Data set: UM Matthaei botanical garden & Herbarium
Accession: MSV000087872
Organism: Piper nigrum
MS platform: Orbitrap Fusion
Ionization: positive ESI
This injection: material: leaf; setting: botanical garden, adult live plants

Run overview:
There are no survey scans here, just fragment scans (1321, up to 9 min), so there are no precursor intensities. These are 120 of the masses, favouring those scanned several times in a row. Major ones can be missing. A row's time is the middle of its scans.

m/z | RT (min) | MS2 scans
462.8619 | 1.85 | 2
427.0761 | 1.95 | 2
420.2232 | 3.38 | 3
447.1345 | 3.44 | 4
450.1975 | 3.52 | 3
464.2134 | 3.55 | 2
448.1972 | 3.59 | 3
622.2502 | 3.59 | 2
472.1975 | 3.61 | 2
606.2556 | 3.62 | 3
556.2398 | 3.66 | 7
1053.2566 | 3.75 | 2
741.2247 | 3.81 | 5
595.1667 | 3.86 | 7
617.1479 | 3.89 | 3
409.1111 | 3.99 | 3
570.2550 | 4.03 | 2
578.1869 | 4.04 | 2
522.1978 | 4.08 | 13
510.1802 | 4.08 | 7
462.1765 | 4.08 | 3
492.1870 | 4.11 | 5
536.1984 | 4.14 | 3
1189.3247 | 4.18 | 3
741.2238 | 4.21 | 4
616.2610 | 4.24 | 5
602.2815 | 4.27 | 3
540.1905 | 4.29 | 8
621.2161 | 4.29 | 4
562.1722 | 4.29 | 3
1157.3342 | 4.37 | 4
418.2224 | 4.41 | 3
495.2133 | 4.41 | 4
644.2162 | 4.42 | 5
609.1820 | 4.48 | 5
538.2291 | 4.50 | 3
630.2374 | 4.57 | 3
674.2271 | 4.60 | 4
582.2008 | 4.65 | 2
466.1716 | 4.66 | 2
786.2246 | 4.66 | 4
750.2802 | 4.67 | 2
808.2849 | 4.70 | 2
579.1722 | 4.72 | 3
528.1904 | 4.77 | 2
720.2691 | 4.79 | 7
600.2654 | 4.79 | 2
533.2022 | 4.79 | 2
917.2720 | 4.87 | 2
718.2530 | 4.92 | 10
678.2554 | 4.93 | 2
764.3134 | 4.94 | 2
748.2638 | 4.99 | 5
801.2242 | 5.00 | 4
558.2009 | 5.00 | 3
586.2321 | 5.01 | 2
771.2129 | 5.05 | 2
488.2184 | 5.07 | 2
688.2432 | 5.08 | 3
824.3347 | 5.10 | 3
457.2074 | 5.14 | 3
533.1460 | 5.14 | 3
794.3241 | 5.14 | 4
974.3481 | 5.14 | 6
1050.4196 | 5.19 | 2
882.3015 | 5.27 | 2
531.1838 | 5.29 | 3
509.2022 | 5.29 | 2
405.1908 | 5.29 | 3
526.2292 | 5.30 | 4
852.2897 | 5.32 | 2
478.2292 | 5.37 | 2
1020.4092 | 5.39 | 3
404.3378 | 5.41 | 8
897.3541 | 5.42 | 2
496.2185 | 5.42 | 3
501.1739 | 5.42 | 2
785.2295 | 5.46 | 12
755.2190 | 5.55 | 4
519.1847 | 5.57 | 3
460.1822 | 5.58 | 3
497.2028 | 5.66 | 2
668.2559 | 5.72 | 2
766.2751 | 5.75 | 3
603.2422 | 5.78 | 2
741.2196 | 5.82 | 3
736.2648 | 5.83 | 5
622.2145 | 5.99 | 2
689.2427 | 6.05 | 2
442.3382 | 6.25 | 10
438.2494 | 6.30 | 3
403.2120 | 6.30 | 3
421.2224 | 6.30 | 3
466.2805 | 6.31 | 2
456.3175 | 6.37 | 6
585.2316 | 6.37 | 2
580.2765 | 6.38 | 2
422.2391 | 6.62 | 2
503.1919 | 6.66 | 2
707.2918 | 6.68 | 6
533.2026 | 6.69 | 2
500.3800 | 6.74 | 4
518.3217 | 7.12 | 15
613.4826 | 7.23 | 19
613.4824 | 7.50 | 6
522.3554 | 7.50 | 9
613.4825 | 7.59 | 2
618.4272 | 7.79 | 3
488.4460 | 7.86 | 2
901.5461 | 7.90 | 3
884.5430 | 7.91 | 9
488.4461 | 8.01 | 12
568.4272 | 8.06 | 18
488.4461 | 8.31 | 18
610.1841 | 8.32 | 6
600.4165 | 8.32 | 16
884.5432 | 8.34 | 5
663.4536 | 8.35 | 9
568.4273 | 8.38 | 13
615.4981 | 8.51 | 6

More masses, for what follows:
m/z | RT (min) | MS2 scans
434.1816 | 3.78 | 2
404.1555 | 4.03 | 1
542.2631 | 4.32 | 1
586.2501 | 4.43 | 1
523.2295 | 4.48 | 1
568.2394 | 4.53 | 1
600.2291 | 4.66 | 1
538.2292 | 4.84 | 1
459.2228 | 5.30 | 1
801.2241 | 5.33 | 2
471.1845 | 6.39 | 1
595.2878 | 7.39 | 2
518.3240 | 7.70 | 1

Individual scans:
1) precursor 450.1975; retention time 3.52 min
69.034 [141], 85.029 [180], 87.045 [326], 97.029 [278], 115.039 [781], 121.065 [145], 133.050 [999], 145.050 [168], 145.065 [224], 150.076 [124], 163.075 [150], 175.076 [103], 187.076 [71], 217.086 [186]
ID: [M+NH4]+ of C19H28O11: osmanthuside H, OCC1(O)COC(OCC2OC(OCCc3ccc(O)cc3)C(O)C(O)C2O)C1O, or an isomer much like it. Likely class: Phenols.
Peaks:
  217.086 C13H13O3+
  187.076 C12H11O2+
  175.076 C11H11O2+
  163.075 C10H11O2+
  150.076 C5H12NO4+
  145.065 C10H9O+
  145.050 C6H9O4+
  133.050 C5H9O4+
  121.065 C8H9O+
  115.039 C5H7O3+
  97.029 C5H5O2+
  87.045 C4H7O2+
  85.029 C4H5O2+
  69.034 C4H5O+

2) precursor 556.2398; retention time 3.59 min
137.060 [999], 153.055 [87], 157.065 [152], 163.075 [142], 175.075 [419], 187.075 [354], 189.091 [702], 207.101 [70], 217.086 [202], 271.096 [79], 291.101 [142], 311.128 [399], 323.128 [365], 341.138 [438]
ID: C26H34O12, [M+NH4]+, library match (level 2). SMILES OC1C(Oc2ccc(C3OCC(C(O)c4ccc(O)c(OC)c4)C3CO)cc2OC)OC(CO)C(O)C1O Regioisomers cannot be ruled out by MS2. Class: Lignans, neolignans and related compounds > Lignan glycosides.
Peaks:
  291.101 C19H15O3+
  271.096 C16H15O4+
  217.086 C13H13O3+
  207.101 C12H15O3+
  189.091 C12H13O2+
  187.075 C12H11O2+
  175.075 C11H11O2+
  163.075 C10H11O2+
  157.065 C11H9O+
  153.055 C8H9O3+
  137.060 C8H9O2+

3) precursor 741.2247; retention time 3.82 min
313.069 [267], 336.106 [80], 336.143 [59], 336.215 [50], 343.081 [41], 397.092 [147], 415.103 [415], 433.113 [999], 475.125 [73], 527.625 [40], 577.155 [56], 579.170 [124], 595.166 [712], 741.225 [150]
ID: Tentatively CC1OC(OC2C(c3c(O)cc(OC4OC(CO)C(O)C(O)C4O)c4c(=O)cc(-c5ccc(O)cc5)oc34)OC(CO)C(O)C2O)C(O)C(O)C1O or a related isomer (C33H40O19, [M+H]+). Likely class: Flavonoids.
Peaks:
  741.225 precursor
  595.166 C27H31O15+
  579.170 C27H31O14+
  577.155 C27H29O14+
  475.125 C23H23O11+
  433.113 C21H21O10+
  415.103 C21H19O9+
  397.092 C21H17O8+
  343.081 C18H15O7+

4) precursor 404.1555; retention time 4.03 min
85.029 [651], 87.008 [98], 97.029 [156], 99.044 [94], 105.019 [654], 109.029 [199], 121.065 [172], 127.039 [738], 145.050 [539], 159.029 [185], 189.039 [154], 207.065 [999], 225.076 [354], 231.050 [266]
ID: Tentatively O=C(O)CC(=O)OCC1OC(OCCc2ccc(O)cc2)C(O)C(O)C1O or a related isomer (C17H22O10, [M+NH4]+).
Possible structures for C17H22O10 [M+NH4]+ (probability):
  O=C(O)CC(=O)OCC1OC(OCCc2ccc(O)cc2)C(O)C(O)C1O, p=0.23
  O=C(O)CC(=O)OCC1OC(Oc2ccc(CCO)cc2)C(O)C(O)C1O (in silico), p=0.04
  not listed, p=0.73
Peaks:
  231.050 C9H11O7+
  225.076 C11H13O5+
  207.065 C11H11O4+
  189.039 C7H9O6+
  159.029 C6H7O5+
  145.050 C6H9O4+
  127.039 C6H7O3+
  121.065 C8H9O+
  109.029 C6H5O2+
  105.019 C3H5O4+
  99.044 C5H7O2+
  97.029 C5H5O2+
  87.008 C3H3O3+
  85.029 C4H5O2+

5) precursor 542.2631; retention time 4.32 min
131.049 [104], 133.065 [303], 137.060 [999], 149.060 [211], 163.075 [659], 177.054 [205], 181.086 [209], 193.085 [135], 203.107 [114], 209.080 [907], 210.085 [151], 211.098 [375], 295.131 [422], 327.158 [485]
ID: Tentatively Secoisolariciresinol monoglucoside, COc1cc(CC(CO)C(COC2OC(CO)C(O)C(O)C2O)Cc2ccc(O)c(OC)c2)ccc1O or a related isomer (C26H36O11, [M+NH4]+). Likely class: Lignan glycosides.
Possible structures for C26H36O11 [M+NH4]+ (probability):
  Secoisolariciresinol monoglucoside, COc1cc(CC(CO)C(COC2OC(CO)C(O)C(O)C2O)Cc2ccc(O)c(OC)c2)ccc1O, p=0.32
  COc1cc(CC(CO)C(CO)Cc2ccc(OC3OC(CO)C(O)C(O)C3O)c(OC)c2)ccc1O, p=0.04
  not listed, p=0.64
Peaks:
  211.098 C11H15O4+
  209.080 C11H13O4+
  203.107 C13H15O2+
  181.086 C10H13O3+
  177.054 C10H9O3+
  163.075 C10H11O2+
  149.060 C9H9O2+
  137.060 C8H9O2+
  133.065 C9H9O+
  131.049 C9H7O+

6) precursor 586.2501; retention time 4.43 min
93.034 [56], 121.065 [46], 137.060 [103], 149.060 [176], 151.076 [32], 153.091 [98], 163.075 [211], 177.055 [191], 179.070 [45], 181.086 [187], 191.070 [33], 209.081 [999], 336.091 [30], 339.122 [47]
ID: Tentatively Citrusin B, COc1cc(C(O)C(CO)Oc2c(OC)cc(C=CCO)cc2OC)ccc1OC1OC(CO)C(O)C(O)C1O or a related isomer (C27H36O13, [M+NH4]+).
Possible structures for C27H36O13 [M+NH4]+ (probability):
  Citrusin B, COc1cc(C(O)C(CO)Oc2c(OC)cc(C=CCO)cc2OC)ccc1OC1OC(CO)C(O)C(O)C1O, p=0.30
  Guaiacylglycerol beta-sinapyl ether 7-O-glucoside, COc1cc(C(OC2OC(CO)C(O)C(O)C2O)C(CO)Oc2c(OC)cc(C=CCO)cc2OC)ccc1O, p=0.11
  COc1cc(C(O)C(CO)Oc2c(OC)cc(C=CCOC3OC(CO)C(O)C(O)C3O)cc2OC)ccc1O, p=0.03
  not listed, p=0.56
Peaks:
  209.081 C11H13O4+
  181.086 C10H13O3+
  179.070 C10H11O3+
  177.055 C10H9O3+
  163.075 C10H11O2+
  153.091 C9H13O2+
  149.060 C9H9O2+
  137.060 C8H9O2+
  121.065 C8H9O+
  93.034 C6H5O+

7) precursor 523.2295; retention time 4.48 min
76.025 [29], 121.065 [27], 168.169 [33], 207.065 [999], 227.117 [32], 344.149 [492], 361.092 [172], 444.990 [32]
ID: Tentatively Alangiside, C=CC1C(OC2OC(CO)C(O)C(O)C2O)OC=C2C(=O)N3CCc4cc(OC)c(O)cc4C3CC21 or a related isomer (C25H31NO10, [M+NH4]+).
Peaks:
  361.092 C18H17O8+
  344.149 C19H22NO5+
  207.065 C11H11O4+

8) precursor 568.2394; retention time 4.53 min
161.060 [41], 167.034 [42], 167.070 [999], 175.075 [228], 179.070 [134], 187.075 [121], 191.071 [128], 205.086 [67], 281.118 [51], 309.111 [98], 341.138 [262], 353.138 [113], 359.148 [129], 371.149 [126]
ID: Tentatively Scorzonoside, COc1cc(C2Oc3c(OC)cc(C=CCO)cc3C2CO)cc(OC)c1OC1OC(CO)C(O)C(O)C1O or a related isomer (C27H34O12, [M+NH4]+). Likely class: 2-arylbenzofuran flavonoids.
Possible structures for C27H34O12 [M+NH4]+ (probability):
  Scorzonoside, COc1cc(C2Oc3c(OC)cc(C=CCO)cc3C2CO)cc(OC)c1OC1OC(CO)C(O)C(O)C1O, p=0.13
  COc1cc(C2Oc3c(OC)cc(C=CCO)cc3C2COC2OC(CO)C(O)C(O)C2O)cc(OC)c1O, p=0.04
  not listed, p=0.83
Peaks:
  371.149 C21H23O6+
  359.148 C20H23O6+
  341.138 C20H21O5+
  309.111 C19H17O4+
  281.118 C18H17O3+
  205.086 C12H13O3+
  191.071 C11H11O3+
  187.075 C12H11O2+
  179.070 C10H11O3+
  175.075 C11H11O2+
  167.070 C9H11O3+
  167.034 C8H7O4+
  161.060 C10H9O2+

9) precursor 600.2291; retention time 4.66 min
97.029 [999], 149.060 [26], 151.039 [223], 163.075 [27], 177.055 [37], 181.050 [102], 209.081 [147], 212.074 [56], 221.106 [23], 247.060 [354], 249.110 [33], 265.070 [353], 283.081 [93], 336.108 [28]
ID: Tentatively COc1cc(C(=O)OCC2(O)COC(OC3C(OCCc4ccc(O)cc4)OC(CO)C(O)C3O)C2O)ccc1O or a related isomer (C27H34O14, [M+NH4]+). Likely class: Tannins.
Possible structures for C27H34O14 [M+NH4]+ (probability):
  COc1cc(C(=O)OCC2(O)COC(OC3C(OCCc4ccc(O)cc4)OC(CO)C(O)C3O)C2O)ccc1O, p=0.34
  COc1cc(C(=O)OCC2(O)COC(OCC3OC(OCCc4ccc(O)cc4)C(O)C(O)C3O)C2O)ccc1O (in silico), p=0.06
  not listed, p=0.60
Peaks:
  283.081 C13H15O7+
  265.070 C13H13O6+
  247.060 C13H11O5+
  209.081 C11H13O4+
  181.050 C9H9O4+
  151.039 C8H7O3+
  97.029 C5H5O2+

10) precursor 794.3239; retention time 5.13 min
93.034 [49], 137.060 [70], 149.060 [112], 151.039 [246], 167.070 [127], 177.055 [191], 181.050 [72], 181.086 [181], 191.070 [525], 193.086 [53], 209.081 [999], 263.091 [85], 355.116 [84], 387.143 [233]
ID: Tentatively COc1cc(C(O)C(CO)Oc2c(OC)cc(C3OC(c4cc(OC)c(O)c(OC)c4)C4COCC34)cc2OC)ccc1OC1OC(CO)C(O)C(O)C1O or a related isomer (C38H48O17, [M+NH4]+). Likely class: Lignan glycosides.
Peaks:
  387.143 C21H23O7+
  263.091 C14H15O5+
  209.081 C11H13O4+
  193.086 C11H13O3+
  191.070 C11H11O3+
  181.086 C10H13O3+
  181.050 C9H9O4+
  177.055 C10H9O3+
  167.070 C9H11O3+
  151.039 C8H7O3+
  149.060 C9H9O2+
  137.060 C8H9O2+
  93.034 C6H5O+

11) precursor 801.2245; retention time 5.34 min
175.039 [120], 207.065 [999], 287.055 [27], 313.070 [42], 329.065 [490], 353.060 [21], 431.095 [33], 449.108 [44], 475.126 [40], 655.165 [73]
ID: Tentatively 6'''-O-Sinapoylsaponarin, COc1cc(C=CC(=O)OCC2OC(Oc3cc4oc(-c5ccc(O)cc5)cc(=O)c4c(O)c3C3OC(CO)C(O)C(O)C3O)C(O)C(O)C2O)cc(OC)c1O or a related isomer (C38H40O19, [M+H]+). Likely class: Flavonoids.
Possible structures for C38H40O19 [M+H]+ (probability):
  6'''-O-Sinapoylsaponarin, COc1cc(C=CC(=O)OCC2OC(Oc3cc4oc(-c5ccc(O)cc5)cc(=O)c4c(O)c3C3OC(CO)C(O)C(O)C3O)C(O)C(O)C2O)cc(OC)c1O, p=0.10
  2''-O-(6-sinapoylglucosyl)isovitexin, COc1cc(C=CC(=O)OCC2OC(OC3C(c4c(O)cc5oc(-c6ccc(O)cc6)cc(=O)c5c4O)OC(CO)C(O)C3O)C(O)C(O)C2O)cc(OC)c1O, p=0.07
  not listed, p=0.83
Peaks:
  655.165 C32H31O15+
  449.108 C21H21O11+
  329.065 C17H13O7+
  313.070 C17H13O6+
  207.065 C11H11O4+
  175.039 C10H7O3+

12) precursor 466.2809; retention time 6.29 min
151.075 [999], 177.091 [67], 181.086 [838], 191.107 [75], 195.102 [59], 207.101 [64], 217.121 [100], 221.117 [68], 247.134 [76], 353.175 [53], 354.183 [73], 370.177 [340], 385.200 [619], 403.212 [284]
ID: [M+NH4]+ of C25H36O7; best candidate, uncertain: COCC(Cc1ccc(OC)c(OC)c1)C(COC)Cc1cc(OC)c(OC)c(OC)c1. Likely class: Dibenzylbutane lignans.
Possible structures for C25H36O7 [M+NH4]+ (probability):
  COCC(Cc1ccc(OC)c(OC)c1)C(COC)Cc1cc(OC)c(OC)c(OC)c1, p=0.66
  not listed, p=0.34
Peaks:
  403.212 C23H31O6+
  385.200 C23H29O5+
  370.177 C22H26O5+•
  353.175 C22H25O4+
  247.134 C15H19O3+
  221.117 C13H17O3+
  207.101 C12H15O3+
  195.102 C11H15O3+
  191.107 C12H15O2+
  181.086 C10H13O3+
  177.091 C11H13O2+
  151.075 C9H11O2+

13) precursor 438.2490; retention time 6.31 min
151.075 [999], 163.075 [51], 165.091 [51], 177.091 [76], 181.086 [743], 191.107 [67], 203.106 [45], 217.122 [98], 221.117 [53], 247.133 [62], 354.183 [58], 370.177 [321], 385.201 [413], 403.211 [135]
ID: [M+NH4]+ of C23H32O7; best candidate, uncertain: COc1ccc(CC(CO)C(CO)Cc2cc(OC)c(OC)c(OC)c2)cc1OC.
Possible structures for C23H32O7 [M+NH4]+ (probability):
  COc1ccc(CC(CO)C(CO)Cc2cc(OC)c(OC)c(OC)c2)cc1OC, p=0.67
  not listed, p=0.33
Peaks:
  403.211 C23H31O6+
  385.201 C23H29O5+
  370.177 C22H26O5+•
  247.133 C15H19O3+
  221.117 C13H17O3+
  217.122 C14H17O2+
  203.106 C13H15O2+
  191.107 C12H15O2+
  181.086 C10H13O3+
  177.091 C11H13O2+
  165.091 C10H13O2+
  163.075 C10H11O2+
  151.075 C9H11O2+

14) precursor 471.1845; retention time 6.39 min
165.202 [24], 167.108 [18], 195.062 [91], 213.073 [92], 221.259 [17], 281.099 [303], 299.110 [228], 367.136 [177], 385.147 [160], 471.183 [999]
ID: [M+Na]+ of C20H32O11, probably CC(O)CC(=O)OC(C)CC(=O)OC(C)CC(=O)OC(C)CC(=O)OC(C)CC(=O)O. Likely class: Carboxylic acids and derivatives.
Possible structures for C20H32O11 [M+Na]+ (probability):
  CC(O)CC(=O)OC(C)CC(=O)OC(C)CC(=O)OC(C)CC(=O)OC(C)CC(=O)O, p=0.78
  not listed, p=0.22
Peaks:
  471.183 precursor
  385.147 C16H26NaO9+
  367.136 C16H24NaO8+
  299.110 C12H20NaO7+
  281.099 C12H18NaO6+
  213.073 C8H14NaO5+
  195.062 C8H12NaO4+

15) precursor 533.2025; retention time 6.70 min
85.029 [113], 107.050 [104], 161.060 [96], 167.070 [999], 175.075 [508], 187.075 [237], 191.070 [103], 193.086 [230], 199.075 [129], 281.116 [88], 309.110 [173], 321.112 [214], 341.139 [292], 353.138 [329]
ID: Tentatively COc1cc(C2Oc3c(OC)cc(C=CCO)cc3C2COC2OC(CO)C(O)C(O)C2O)cc(OC)c1O or a related isomer (C27H34O12, [M+H-H2O]+). Likely class: 2-arylbenzofuran flavonoids.
Peaks:
  353.138 C21H21O5+
  341.139 C20H21O5+
  321.112 C20H17O4+
  281.116 C18H17O3+
  199.075 C13H11O2+
  193.086 C11H13O3+
  191.070 C11H11O3+
  187.075 C12H11O2+
  175.075 C11H11O2+
  167.070 C9H11O3+
  161.060 C10H9O2+
  107.050 C7H7O+
  85.029 C4H5O2+

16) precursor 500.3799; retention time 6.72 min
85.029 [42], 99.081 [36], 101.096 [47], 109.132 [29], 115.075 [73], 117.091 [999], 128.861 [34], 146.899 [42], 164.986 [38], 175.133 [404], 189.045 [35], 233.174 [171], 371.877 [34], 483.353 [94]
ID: [M+NH4]+ of C24H50O9, probably PPG (8), CC(O)COC(C)COC(C)COC(C)COC(C)COC(C)COC(C)COC(C)CO. Likely class: Organooxygen compounds.
Possible structures for C24H50O9 [M+NH4]+ (probability):
  PPG (8), CC(O)COC(C)COC(C)COC(C)COC(C)COC(C)COC(C)COC(C)CO, p=0.76
  OCCCOCCCOCCCOCCCOCCCOCCCOCCCOCCCO, p=0.05
  CC(O)COC(C)COC(C)COC(C)COCC(C)OCC(C)OCC(C)OCC(C)O, p=0.04
  not listed, p=0.15
Peaks:
  483.353 C24H51O9+
  175.133 C9H19O3+
  117.091 C6H13O2+
  115.075 C6H11O2+
  101.096 C6H13O+
  85.029 C4H5O2+

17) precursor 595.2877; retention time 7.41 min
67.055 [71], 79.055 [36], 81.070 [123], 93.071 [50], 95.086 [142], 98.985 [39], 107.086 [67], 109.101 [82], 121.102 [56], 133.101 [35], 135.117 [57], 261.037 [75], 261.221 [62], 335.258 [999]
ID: Tentatively the lipid LPI 18:3 (C27H47O12P, [M+H]+). A better scan would help confirm this.
Peaks:
  335.258 C21H35O3+
  261.221 C18H29O+
  261.037 C6H14O9P+
  135.117 C10H15+
  121.102 C9H13+
  109.101 C8H13+
  107.086 C8H11+
  95.086 C7H11+
  93.071 C7H9+
  81.070 C6H9+
  67.055 C5H7+

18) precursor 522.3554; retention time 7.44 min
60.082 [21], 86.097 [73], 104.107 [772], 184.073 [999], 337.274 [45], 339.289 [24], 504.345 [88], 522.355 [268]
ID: lysophosphatidylcholine; LPC 18:1; C26H52NO7P; [M+H]+. Double-bond position and branching are not determined.
Peaks:
  522.355 precursor
  504.345 C26H51NO6P+
  337.274 C21H37O3+
  184.073 C5H15NO4P+
  104.107 C5H14NO+
  86.097 C5H12N+

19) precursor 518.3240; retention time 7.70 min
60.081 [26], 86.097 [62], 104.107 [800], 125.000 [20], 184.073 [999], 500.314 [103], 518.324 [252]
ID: Lipid: LPC 18:3 (C26H48NO7P, [M+H]+).
Peaks:
  518.324 precursor
  500.314 C26H47NO6P+
  184.073 C5H15NO4P+
  104.107 C5H14NO+
  86.097 C5H12N+

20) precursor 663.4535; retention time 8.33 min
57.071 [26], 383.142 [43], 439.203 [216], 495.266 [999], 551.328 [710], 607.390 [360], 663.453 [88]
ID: [M+H]+ of Tris(2,4-di-tert-butylphenyl)phosphate (C42H63O4P); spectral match. CC(C)(C)c1ccc(OP(=O)(Oc2ccc(C(C)(C)C)cc2C(C)(C)C)Oc2ccc(C(C)(C)C)cc2C(C)(C)C)c(C(C)(C)C)c1. (Organic phosphoric acids and derivatives).
Peaks:
  663.453 precursor
  607.390 C38H56O4P+
  551.328 C34H48O4P+
  495.266 C30H40O4P+
  439.203 C26H32O4P+
  383.142 C22H24O4P+

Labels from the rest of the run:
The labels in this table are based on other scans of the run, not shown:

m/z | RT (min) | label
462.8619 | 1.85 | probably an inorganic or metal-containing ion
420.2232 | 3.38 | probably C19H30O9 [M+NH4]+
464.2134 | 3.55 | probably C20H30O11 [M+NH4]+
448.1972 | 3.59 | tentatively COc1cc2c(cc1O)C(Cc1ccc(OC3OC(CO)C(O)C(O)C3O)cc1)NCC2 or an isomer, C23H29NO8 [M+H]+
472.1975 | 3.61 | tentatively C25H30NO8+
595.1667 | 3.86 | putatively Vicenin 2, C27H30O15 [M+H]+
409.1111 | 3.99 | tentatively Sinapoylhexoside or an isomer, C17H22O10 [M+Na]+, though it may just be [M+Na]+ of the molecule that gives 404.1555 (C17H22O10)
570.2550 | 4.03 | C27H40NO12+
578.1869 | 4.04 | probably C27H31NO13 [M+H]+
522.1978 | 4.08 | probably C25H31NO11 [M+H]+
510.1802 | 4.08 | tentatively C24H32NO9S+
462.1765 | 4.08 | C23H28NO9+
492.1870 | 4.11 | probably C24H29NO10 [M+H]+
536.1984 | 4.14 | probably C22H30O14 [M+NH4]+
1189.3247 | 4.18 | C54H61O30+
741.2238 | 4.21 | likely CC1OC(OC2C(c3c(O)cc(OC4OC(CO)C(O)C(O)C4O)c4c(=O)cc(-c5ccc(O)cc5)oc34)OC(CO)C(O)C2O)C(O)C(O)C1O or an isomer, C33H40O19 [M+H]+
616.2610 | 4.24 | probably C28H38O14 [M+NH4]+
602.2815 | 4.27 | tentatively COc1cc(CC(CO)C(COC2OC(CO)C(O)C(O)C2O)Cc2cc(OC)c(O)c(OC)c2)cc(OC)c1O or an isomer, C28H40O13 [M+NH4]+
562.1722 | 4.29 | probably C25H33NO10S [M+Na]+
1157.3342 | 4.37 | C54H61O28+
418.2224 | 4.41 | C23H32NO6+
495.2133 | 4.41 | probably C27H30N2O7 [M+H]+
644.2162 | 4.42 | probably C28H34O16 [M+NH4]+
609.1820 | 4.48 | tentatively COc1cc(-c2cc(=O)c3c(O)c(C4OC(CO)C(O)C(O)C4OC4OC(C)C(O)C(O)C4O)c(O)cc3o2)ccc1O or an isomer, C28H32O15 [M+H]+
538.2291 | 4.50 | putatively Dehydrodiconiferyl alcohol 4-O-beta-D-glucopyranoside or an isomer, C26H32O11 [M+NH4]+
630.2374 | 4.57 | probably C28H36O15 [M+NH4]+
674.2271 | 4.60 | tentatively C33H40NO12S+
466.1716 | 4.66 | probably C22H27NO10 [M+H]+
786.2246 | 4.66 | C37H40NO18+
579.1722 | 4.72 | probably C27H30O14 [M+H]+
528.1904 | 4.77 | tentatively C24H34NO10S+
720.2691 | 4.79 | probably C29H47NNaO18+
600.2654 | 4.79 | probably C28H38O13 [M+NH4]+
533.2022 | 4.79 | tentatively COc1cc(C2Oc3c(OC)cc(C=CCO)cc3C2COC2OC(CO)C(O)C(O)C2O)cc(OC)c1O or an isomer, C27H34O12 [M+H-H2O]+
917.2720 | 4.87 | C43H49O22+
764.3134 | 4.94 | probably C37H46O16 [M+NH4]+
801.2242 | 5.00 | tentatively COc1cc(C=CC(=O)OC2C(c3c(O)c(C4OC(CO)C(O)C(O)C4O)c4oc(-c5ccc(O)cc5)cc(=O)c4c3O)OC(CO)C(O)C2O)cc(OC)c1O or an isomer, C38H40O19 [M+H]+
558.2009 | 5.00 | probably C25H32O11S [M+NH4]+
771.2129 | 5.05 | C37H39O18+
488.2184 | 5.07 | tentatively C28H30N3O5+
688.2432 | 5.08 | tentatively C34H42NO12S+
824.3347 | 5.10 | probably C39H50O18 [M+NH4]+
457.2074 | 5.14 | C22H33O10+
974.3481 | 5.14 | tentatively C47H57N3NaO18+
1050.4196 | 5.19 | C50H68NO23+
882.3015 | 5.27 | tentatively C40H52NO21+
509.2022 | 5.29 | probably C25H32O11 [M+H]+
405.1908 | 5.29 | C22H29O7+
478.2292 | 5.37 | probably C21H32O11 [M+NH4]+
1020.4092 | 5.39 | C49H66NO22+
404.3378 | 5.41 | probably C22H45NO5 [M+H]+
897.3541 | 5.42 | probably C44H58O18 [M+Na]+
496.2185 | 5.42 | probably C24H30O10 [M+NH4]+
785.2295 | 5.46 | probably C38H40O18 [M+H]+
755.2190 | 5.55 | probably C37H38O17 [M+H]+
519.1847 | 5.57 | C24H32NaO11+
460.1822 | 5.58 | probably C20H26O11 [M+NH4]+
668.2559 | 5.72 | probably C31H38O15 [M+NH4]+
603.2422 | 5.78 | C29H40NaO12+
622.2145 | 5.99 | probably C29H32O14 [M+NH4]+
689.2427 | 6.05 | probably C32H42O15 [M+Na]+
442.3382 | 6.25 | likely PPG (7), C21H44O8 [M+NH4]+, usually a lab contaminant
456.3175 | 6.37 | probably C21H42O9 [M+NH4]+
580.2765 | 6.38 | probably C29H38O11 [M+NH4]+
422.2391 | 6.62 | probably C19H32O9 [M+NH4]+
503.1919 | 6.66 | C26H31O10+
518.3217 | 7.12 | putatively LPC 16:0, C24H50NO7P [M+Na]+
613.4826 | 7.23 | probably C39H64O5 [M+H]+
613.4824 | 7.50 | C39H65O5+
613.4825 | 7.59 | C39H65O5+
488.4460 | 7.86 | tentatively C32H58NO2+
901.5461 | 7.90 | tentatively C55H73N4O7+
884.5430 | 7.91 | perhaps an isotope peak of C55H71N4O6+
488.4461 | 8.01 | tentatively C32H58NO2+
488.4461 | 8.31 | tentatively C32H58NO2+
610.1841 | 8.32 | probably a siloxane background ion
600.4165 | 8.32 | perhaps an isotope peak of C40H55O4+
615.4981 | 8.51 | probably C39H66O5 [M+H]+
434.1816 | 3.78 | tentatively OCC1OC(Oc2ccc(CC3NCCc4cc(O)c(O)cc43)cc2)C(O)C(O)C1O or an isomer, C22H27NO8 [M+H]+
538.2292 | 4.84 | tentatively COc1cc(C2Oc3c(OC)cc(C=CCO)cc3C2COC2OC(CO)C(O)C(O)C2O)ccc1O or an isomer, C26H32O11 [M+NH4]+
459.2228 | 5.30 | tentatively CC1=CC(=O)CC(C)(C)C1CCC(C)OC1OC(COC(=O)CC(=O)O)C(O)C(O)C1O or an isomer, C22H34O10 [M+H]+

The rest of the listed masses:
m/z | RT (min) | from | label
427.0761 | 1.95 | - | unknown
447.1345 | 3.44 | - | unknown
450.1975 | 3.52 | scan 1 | osmanthuside H or an isomer, C19H28O11 [M+NH4]+
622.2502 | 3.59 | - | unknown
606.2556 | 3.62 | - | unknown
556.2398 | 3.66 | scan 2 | putatively COc1cc(C(O)C2COC(c3ccc(OC4OC(CO)C(O)C(O)C4O)c(OC)c3)C2CO)ccc1O or an isomer, C26H34O12 [M+NH4]+
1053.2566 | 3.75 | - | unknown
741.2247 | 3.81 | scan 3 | tentatively CC1OC(OC2C(c3c(O)cc(OC4OC(CO)C(O)C(O)C4O)c4c(=O)cc(-c5ccc(O)cc5)oc34)OC(CO)C(O)C2O)C(O)C(O)C1O or an isomer, C33H40O19 [M+H]+
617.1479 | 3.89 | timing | probably [M+Na]+ of the molecule that gives 595.1667 (putatively Vicenin 2)
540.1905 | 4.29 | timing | probably [M+H]+ of the molecule that gives 562.1722 (C25H33NO10S)
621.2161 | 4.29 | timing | probably [M+Na]+ of the molecule that gives 616.2610 (C28H38O14)
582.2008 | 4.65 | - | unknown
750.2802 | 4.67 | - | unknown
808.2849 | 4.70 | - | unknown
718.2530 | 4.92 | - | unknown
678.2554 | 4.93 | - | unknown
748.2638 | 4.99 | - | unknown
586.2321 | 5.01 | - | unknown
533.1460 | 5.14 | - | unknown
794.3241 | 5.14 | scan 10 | tentatively COc1cc(C(O)C(CO)Oc2c(OC)cc(C3OC(c4cc(OC)c(O)c(OC)c4)C4COCC34)cc2OC)ccc1OC1OC(CO)C(O)C(O)C1O or an isomer, C38H48O17 [M+NH4]+
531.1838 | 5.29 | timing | probably [M+Na]+ of the molecule that gives 509.2022 (C25H32O11)
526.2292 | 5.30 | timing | probably [M+NH4]+ of the molecule that gives 509.2022 (C25H32O11)
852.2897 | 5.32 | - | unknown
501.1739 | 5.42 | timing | probably [M+Na]+ of the molecule that gives 496.2185 (C24H30O10)
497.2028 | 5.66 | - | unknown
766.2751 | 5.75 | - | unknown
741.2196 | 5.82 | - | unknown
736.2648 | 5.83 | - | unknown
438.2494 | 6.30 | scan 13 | tentatively COc1ccc(CC(CO)C(CO)Cc2cc(OC)c(OC)c(OC)c2)cc1OC, C23H32O7 [M+NH4]+
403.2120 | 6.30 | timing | probably [M+H-H2O]+ of the molecule that gives 438.2494 (C23H32O7)
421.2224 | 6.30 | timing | probably [M+H]+ of the molecule that gives 438.2494 (C23H32O7)
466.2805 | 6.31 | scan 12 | tentatively COCC(Cc1ccc(OC)c(OC)c1)C(COC)Cc1cc(OC)c(OC)c(OC)c1, C25H36O7 [M+NH4]+
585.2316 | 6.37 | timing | probably [M+Na]+ of the molecule that gives 580.2765 (C29H38O11)
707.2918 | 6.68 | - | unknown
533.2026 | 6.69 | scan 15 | tentatively COc1cc(C2Oc3c(OC)cc(C=CCO)cc3C2COC2OC(CO)C(O)C(O)C2O)cc(OC)c1O or an isomer, C27H34O12 [M+H-H2O]+
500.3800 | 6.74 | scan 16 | likely PPG (8), C24H50O9 [M+NH4]+, usually a lab contaminant
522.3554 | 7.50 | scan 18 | LPC 18:1, C26H52NO7P [M+H]+
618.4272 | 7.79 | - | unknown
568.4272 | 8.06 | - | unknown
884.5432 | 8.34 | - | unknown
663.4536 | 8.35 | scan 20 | putatively Tris(2,4-di-tert-butylphenyl)phosphate, C42H63O4P [M+H]+, usually a lab contaminant
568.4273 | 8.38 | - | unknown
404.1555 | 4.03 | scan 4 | tentatively O=C(O)CC(=O)OCC1OC(OCCc2ccc(O)cc2)C(O)C(O)C1O or an isomer, C17H22O10 [M+NH4]+
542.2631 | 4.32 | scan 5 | tentatively Secoisolariciresinol monoglucoside or an isomer, C26H36O11 [M+NH4]+
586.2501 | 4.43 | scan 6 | tentatively Citrusin B or an isomer, C27H36O13 [M+NH4]+
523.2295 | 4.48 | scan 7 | tentatively Alangiside or an isomer, C25H31NO10 [M+NH4]+
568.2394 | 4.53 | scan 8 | tentatively Scorzonoside or an isomer, C27H34O12 [M+NH4]+
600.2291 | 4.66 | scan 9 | tentatively COc1cc(C(=O)OCC2(O)COC(OC3C(OCCc4ccc(O)cc4)OC(CO)C(O)C3O)C2O)ccc1O or an isomer, C27H34O14 [M+NH4]+
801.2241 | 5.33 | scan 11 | tentatively 6'''-O-Sinapoylsaponarin or an isomer, C38H40O19 [M+H]+
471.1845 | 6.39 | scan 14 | likely CC(O)CC(=O)OC(C)CC(=O)OC(C)CC(=O)OC(C)CC(=O)OC(C)CC(=O)O, C20H32O11 [M+Na]+
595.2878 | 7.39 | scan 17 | tentatively LPI 18:3, C27H47O12P [M+H]+
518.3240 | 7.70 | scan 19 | LPC 18:3, C26H48NO7P [M+H]+

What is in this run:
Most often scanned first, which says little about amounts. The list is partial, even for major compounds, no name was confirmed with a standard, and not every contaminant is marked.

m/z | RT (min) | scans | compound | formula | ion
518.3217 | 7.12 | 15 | putatively LPC 16:0 | C24H50NO7P | [M+Na]+
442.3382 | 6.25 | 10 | likely PPG (7), usually a lab contaminant | C21H44O8 | [M+NH4]+
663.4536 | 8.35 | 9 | putatively Tris(2,4-di-tert-butylphenyl)phosphate, usually a lab contaminant | C42H63O4P | [M+H]+
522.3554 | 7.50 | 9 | LPC 18:1 | C26H52NO7P | [M+H]+
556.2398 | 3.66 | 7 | putatively COc1cc(C(O)C2COC(c3ccc(OC4OC(CO)C(O)C(O)C4O)c(OC)c3)C2CO)ccc1O or an isomer | C26H34O12 | [M+NH4]+
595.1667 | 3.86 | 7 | putatively Vicenin 2 | C27H30O15 | [M+H]+
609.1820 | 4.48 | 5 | tentatively COc1cc(-c2cc(=O)c3c(O)c(C4OC(CO)C(O)C(O)C4OC4OC(C)C(O)C(O)C4O)c(O)cc3o2)ccc1O or an isomer | C28H32O15 | [M+H]+
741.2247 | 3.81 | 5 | tentatively CC1OC(OC2C(c3c(O)cc(OC4OC(CO)C(O)C(O)C4O)c4c(=O)cc(-c5ccc(O)cc5)oc34)OC(CO)C(O)C2O)C(O)C(O)C1O or an isomer | C33H40O19 | [M+H]+
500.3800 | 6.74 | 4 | likely PPG (8), usually a lab contaminant | C24H50O9 | [M+NH4]+
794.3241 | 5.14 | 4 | tentatively COc1cc(C(O)C(CO)Oc2c(OC)cc(C3OC(c4cc(OC)c(O)c(OC)c4)C4COCC34)cc2OC)ccc1OC1OC(CO)C(O)C(O)C1O or an isomer | C38H48O17 | [M+NH4]+
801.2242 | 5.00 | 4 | tentatively COc1cc(C=CC(=O)OC2C(c3c(O)c(C4OC(CO)C(O)C(O)C4O)c4oc(-c5ccc(O)cc5)cc(=O)c4c3O)OC(CO)C(O)C2O)cc(OC)c1O or an isomer | C38H40O19 | [M+H]+
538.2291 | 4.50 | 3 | putatively Dehydrodiconiferyl alcohol 4-O-beta-D-glucopyranoside or an isomer | C26H32O11 | [M+NH4]+
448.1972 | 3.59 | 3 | tentatively COc1cc2c(cc1O)C(Cc1ccc(OC3OC(CO)C(O)C(O)C3O)cc1)NCC2 or an isomer | C23H29NO8 | [M+H]+
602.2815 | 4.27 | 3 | tentatively COc1cc(CC(CO)C(COC2OC(CO)C(O)C(O)C2O)Cc2cc(OC)c(O)c(OC)c2)cc(OC)c1O or an isomer | C28H40O13 | [M+NH4]+
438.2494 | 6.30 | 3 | tentatively COc1ccc(CC(CO)C(CO)Cc2cc(OC)c(OC)c(OC)c2)cc1OC | C23H32O7 | [M+NH4]+
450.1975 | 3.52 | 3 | osmanthuside H or an isomer | C19H28O11 | [M+NH4]+
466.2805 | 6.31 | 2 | tentatively COCC(Cc1ccc(OC)c(OC)c1)C(COC)Cc1cc(OC)c(OC)c(OC)c1 | C25H36O7 | [M+NH4]+
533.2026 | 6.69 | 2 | tentatively COc1cc(C2Oc3c(OC)cc(C=CCO)cc3C2COC2OC(CO)C(O)C(O)C2O)cc(OC)c1O or an isomer | C27H34O12 | [M+H-H2O]+
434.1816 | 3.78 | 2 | tentatively OCC1OC(Oc2ccc(CC3NCCc4cc(O)c(O)cc43)cc2)C(O)C(O)C1O or an isomer | C22H27NO8 | [M+H]+
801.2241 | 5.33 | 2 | tentatively 6'''-O-Sinapoylsaponarin or an isomer | C38H40O19 | [M+H]+
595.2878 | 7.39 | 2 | tentatively LPI 18:3 | C27H47O12P | [M+H]+
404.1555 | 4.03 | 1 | tentatively O=C(O)CC(=O)OCC1OC(OCCc2ccc(O)cc2)C(O)C(O)C1O or an isomer | C17H22O10 | [M+NH4]+
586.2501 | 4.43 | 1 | tentatively Citrusin B or an isomer | C27H36O13 | [M+NH4]+
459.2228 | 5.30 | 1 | tentatively CC1=CC(=O)CC(C)(C)C1CCC(C)OC1OC(COC(=O)CC(=O)O)C(O)C(O)C1O or an isomer | C22H34O10 | [M+H]+
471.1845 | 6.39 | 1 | likely CC(O)CC(=O)OC(C)CC(=O)OC(C)CC(=O)OC(C)CC(=O)OC(C)CC(=O)O | C20H32O11 | [M+Na]+
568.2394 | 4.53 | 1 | tentatively Scorzonoside or an isomer | C27H34O12 | [M+NH4]+
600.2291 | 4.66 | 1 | tentatively COc1cc(C(=O)OCC2(O)COC(OC3C(OCCc4ccc(O)cc4)OC(CO)C(O)C3O)C2O)ccc1O or an isomer | C27H34O14 | [M+NH4]+
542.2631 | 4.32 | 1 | tentatively Secoisolariciresinol monoglucoside or an isomer | C26H36O11 | [M+NH4]+
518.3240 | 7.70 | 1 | LPC 18:3 | C26H48NO7P | [M+H]+
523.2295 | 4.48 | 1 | tentatively Alangiside or an isomer | C25H31NO10 | [M+NH4]+
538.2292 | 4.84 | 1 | tentatively COc1cc(C2Oc3c(OC)cc(C=CCO)cc3C2COC2OC(CO)C(O)C(O)C2O)ccc1O or an isomer | C26H32O11 | [M+NH4]+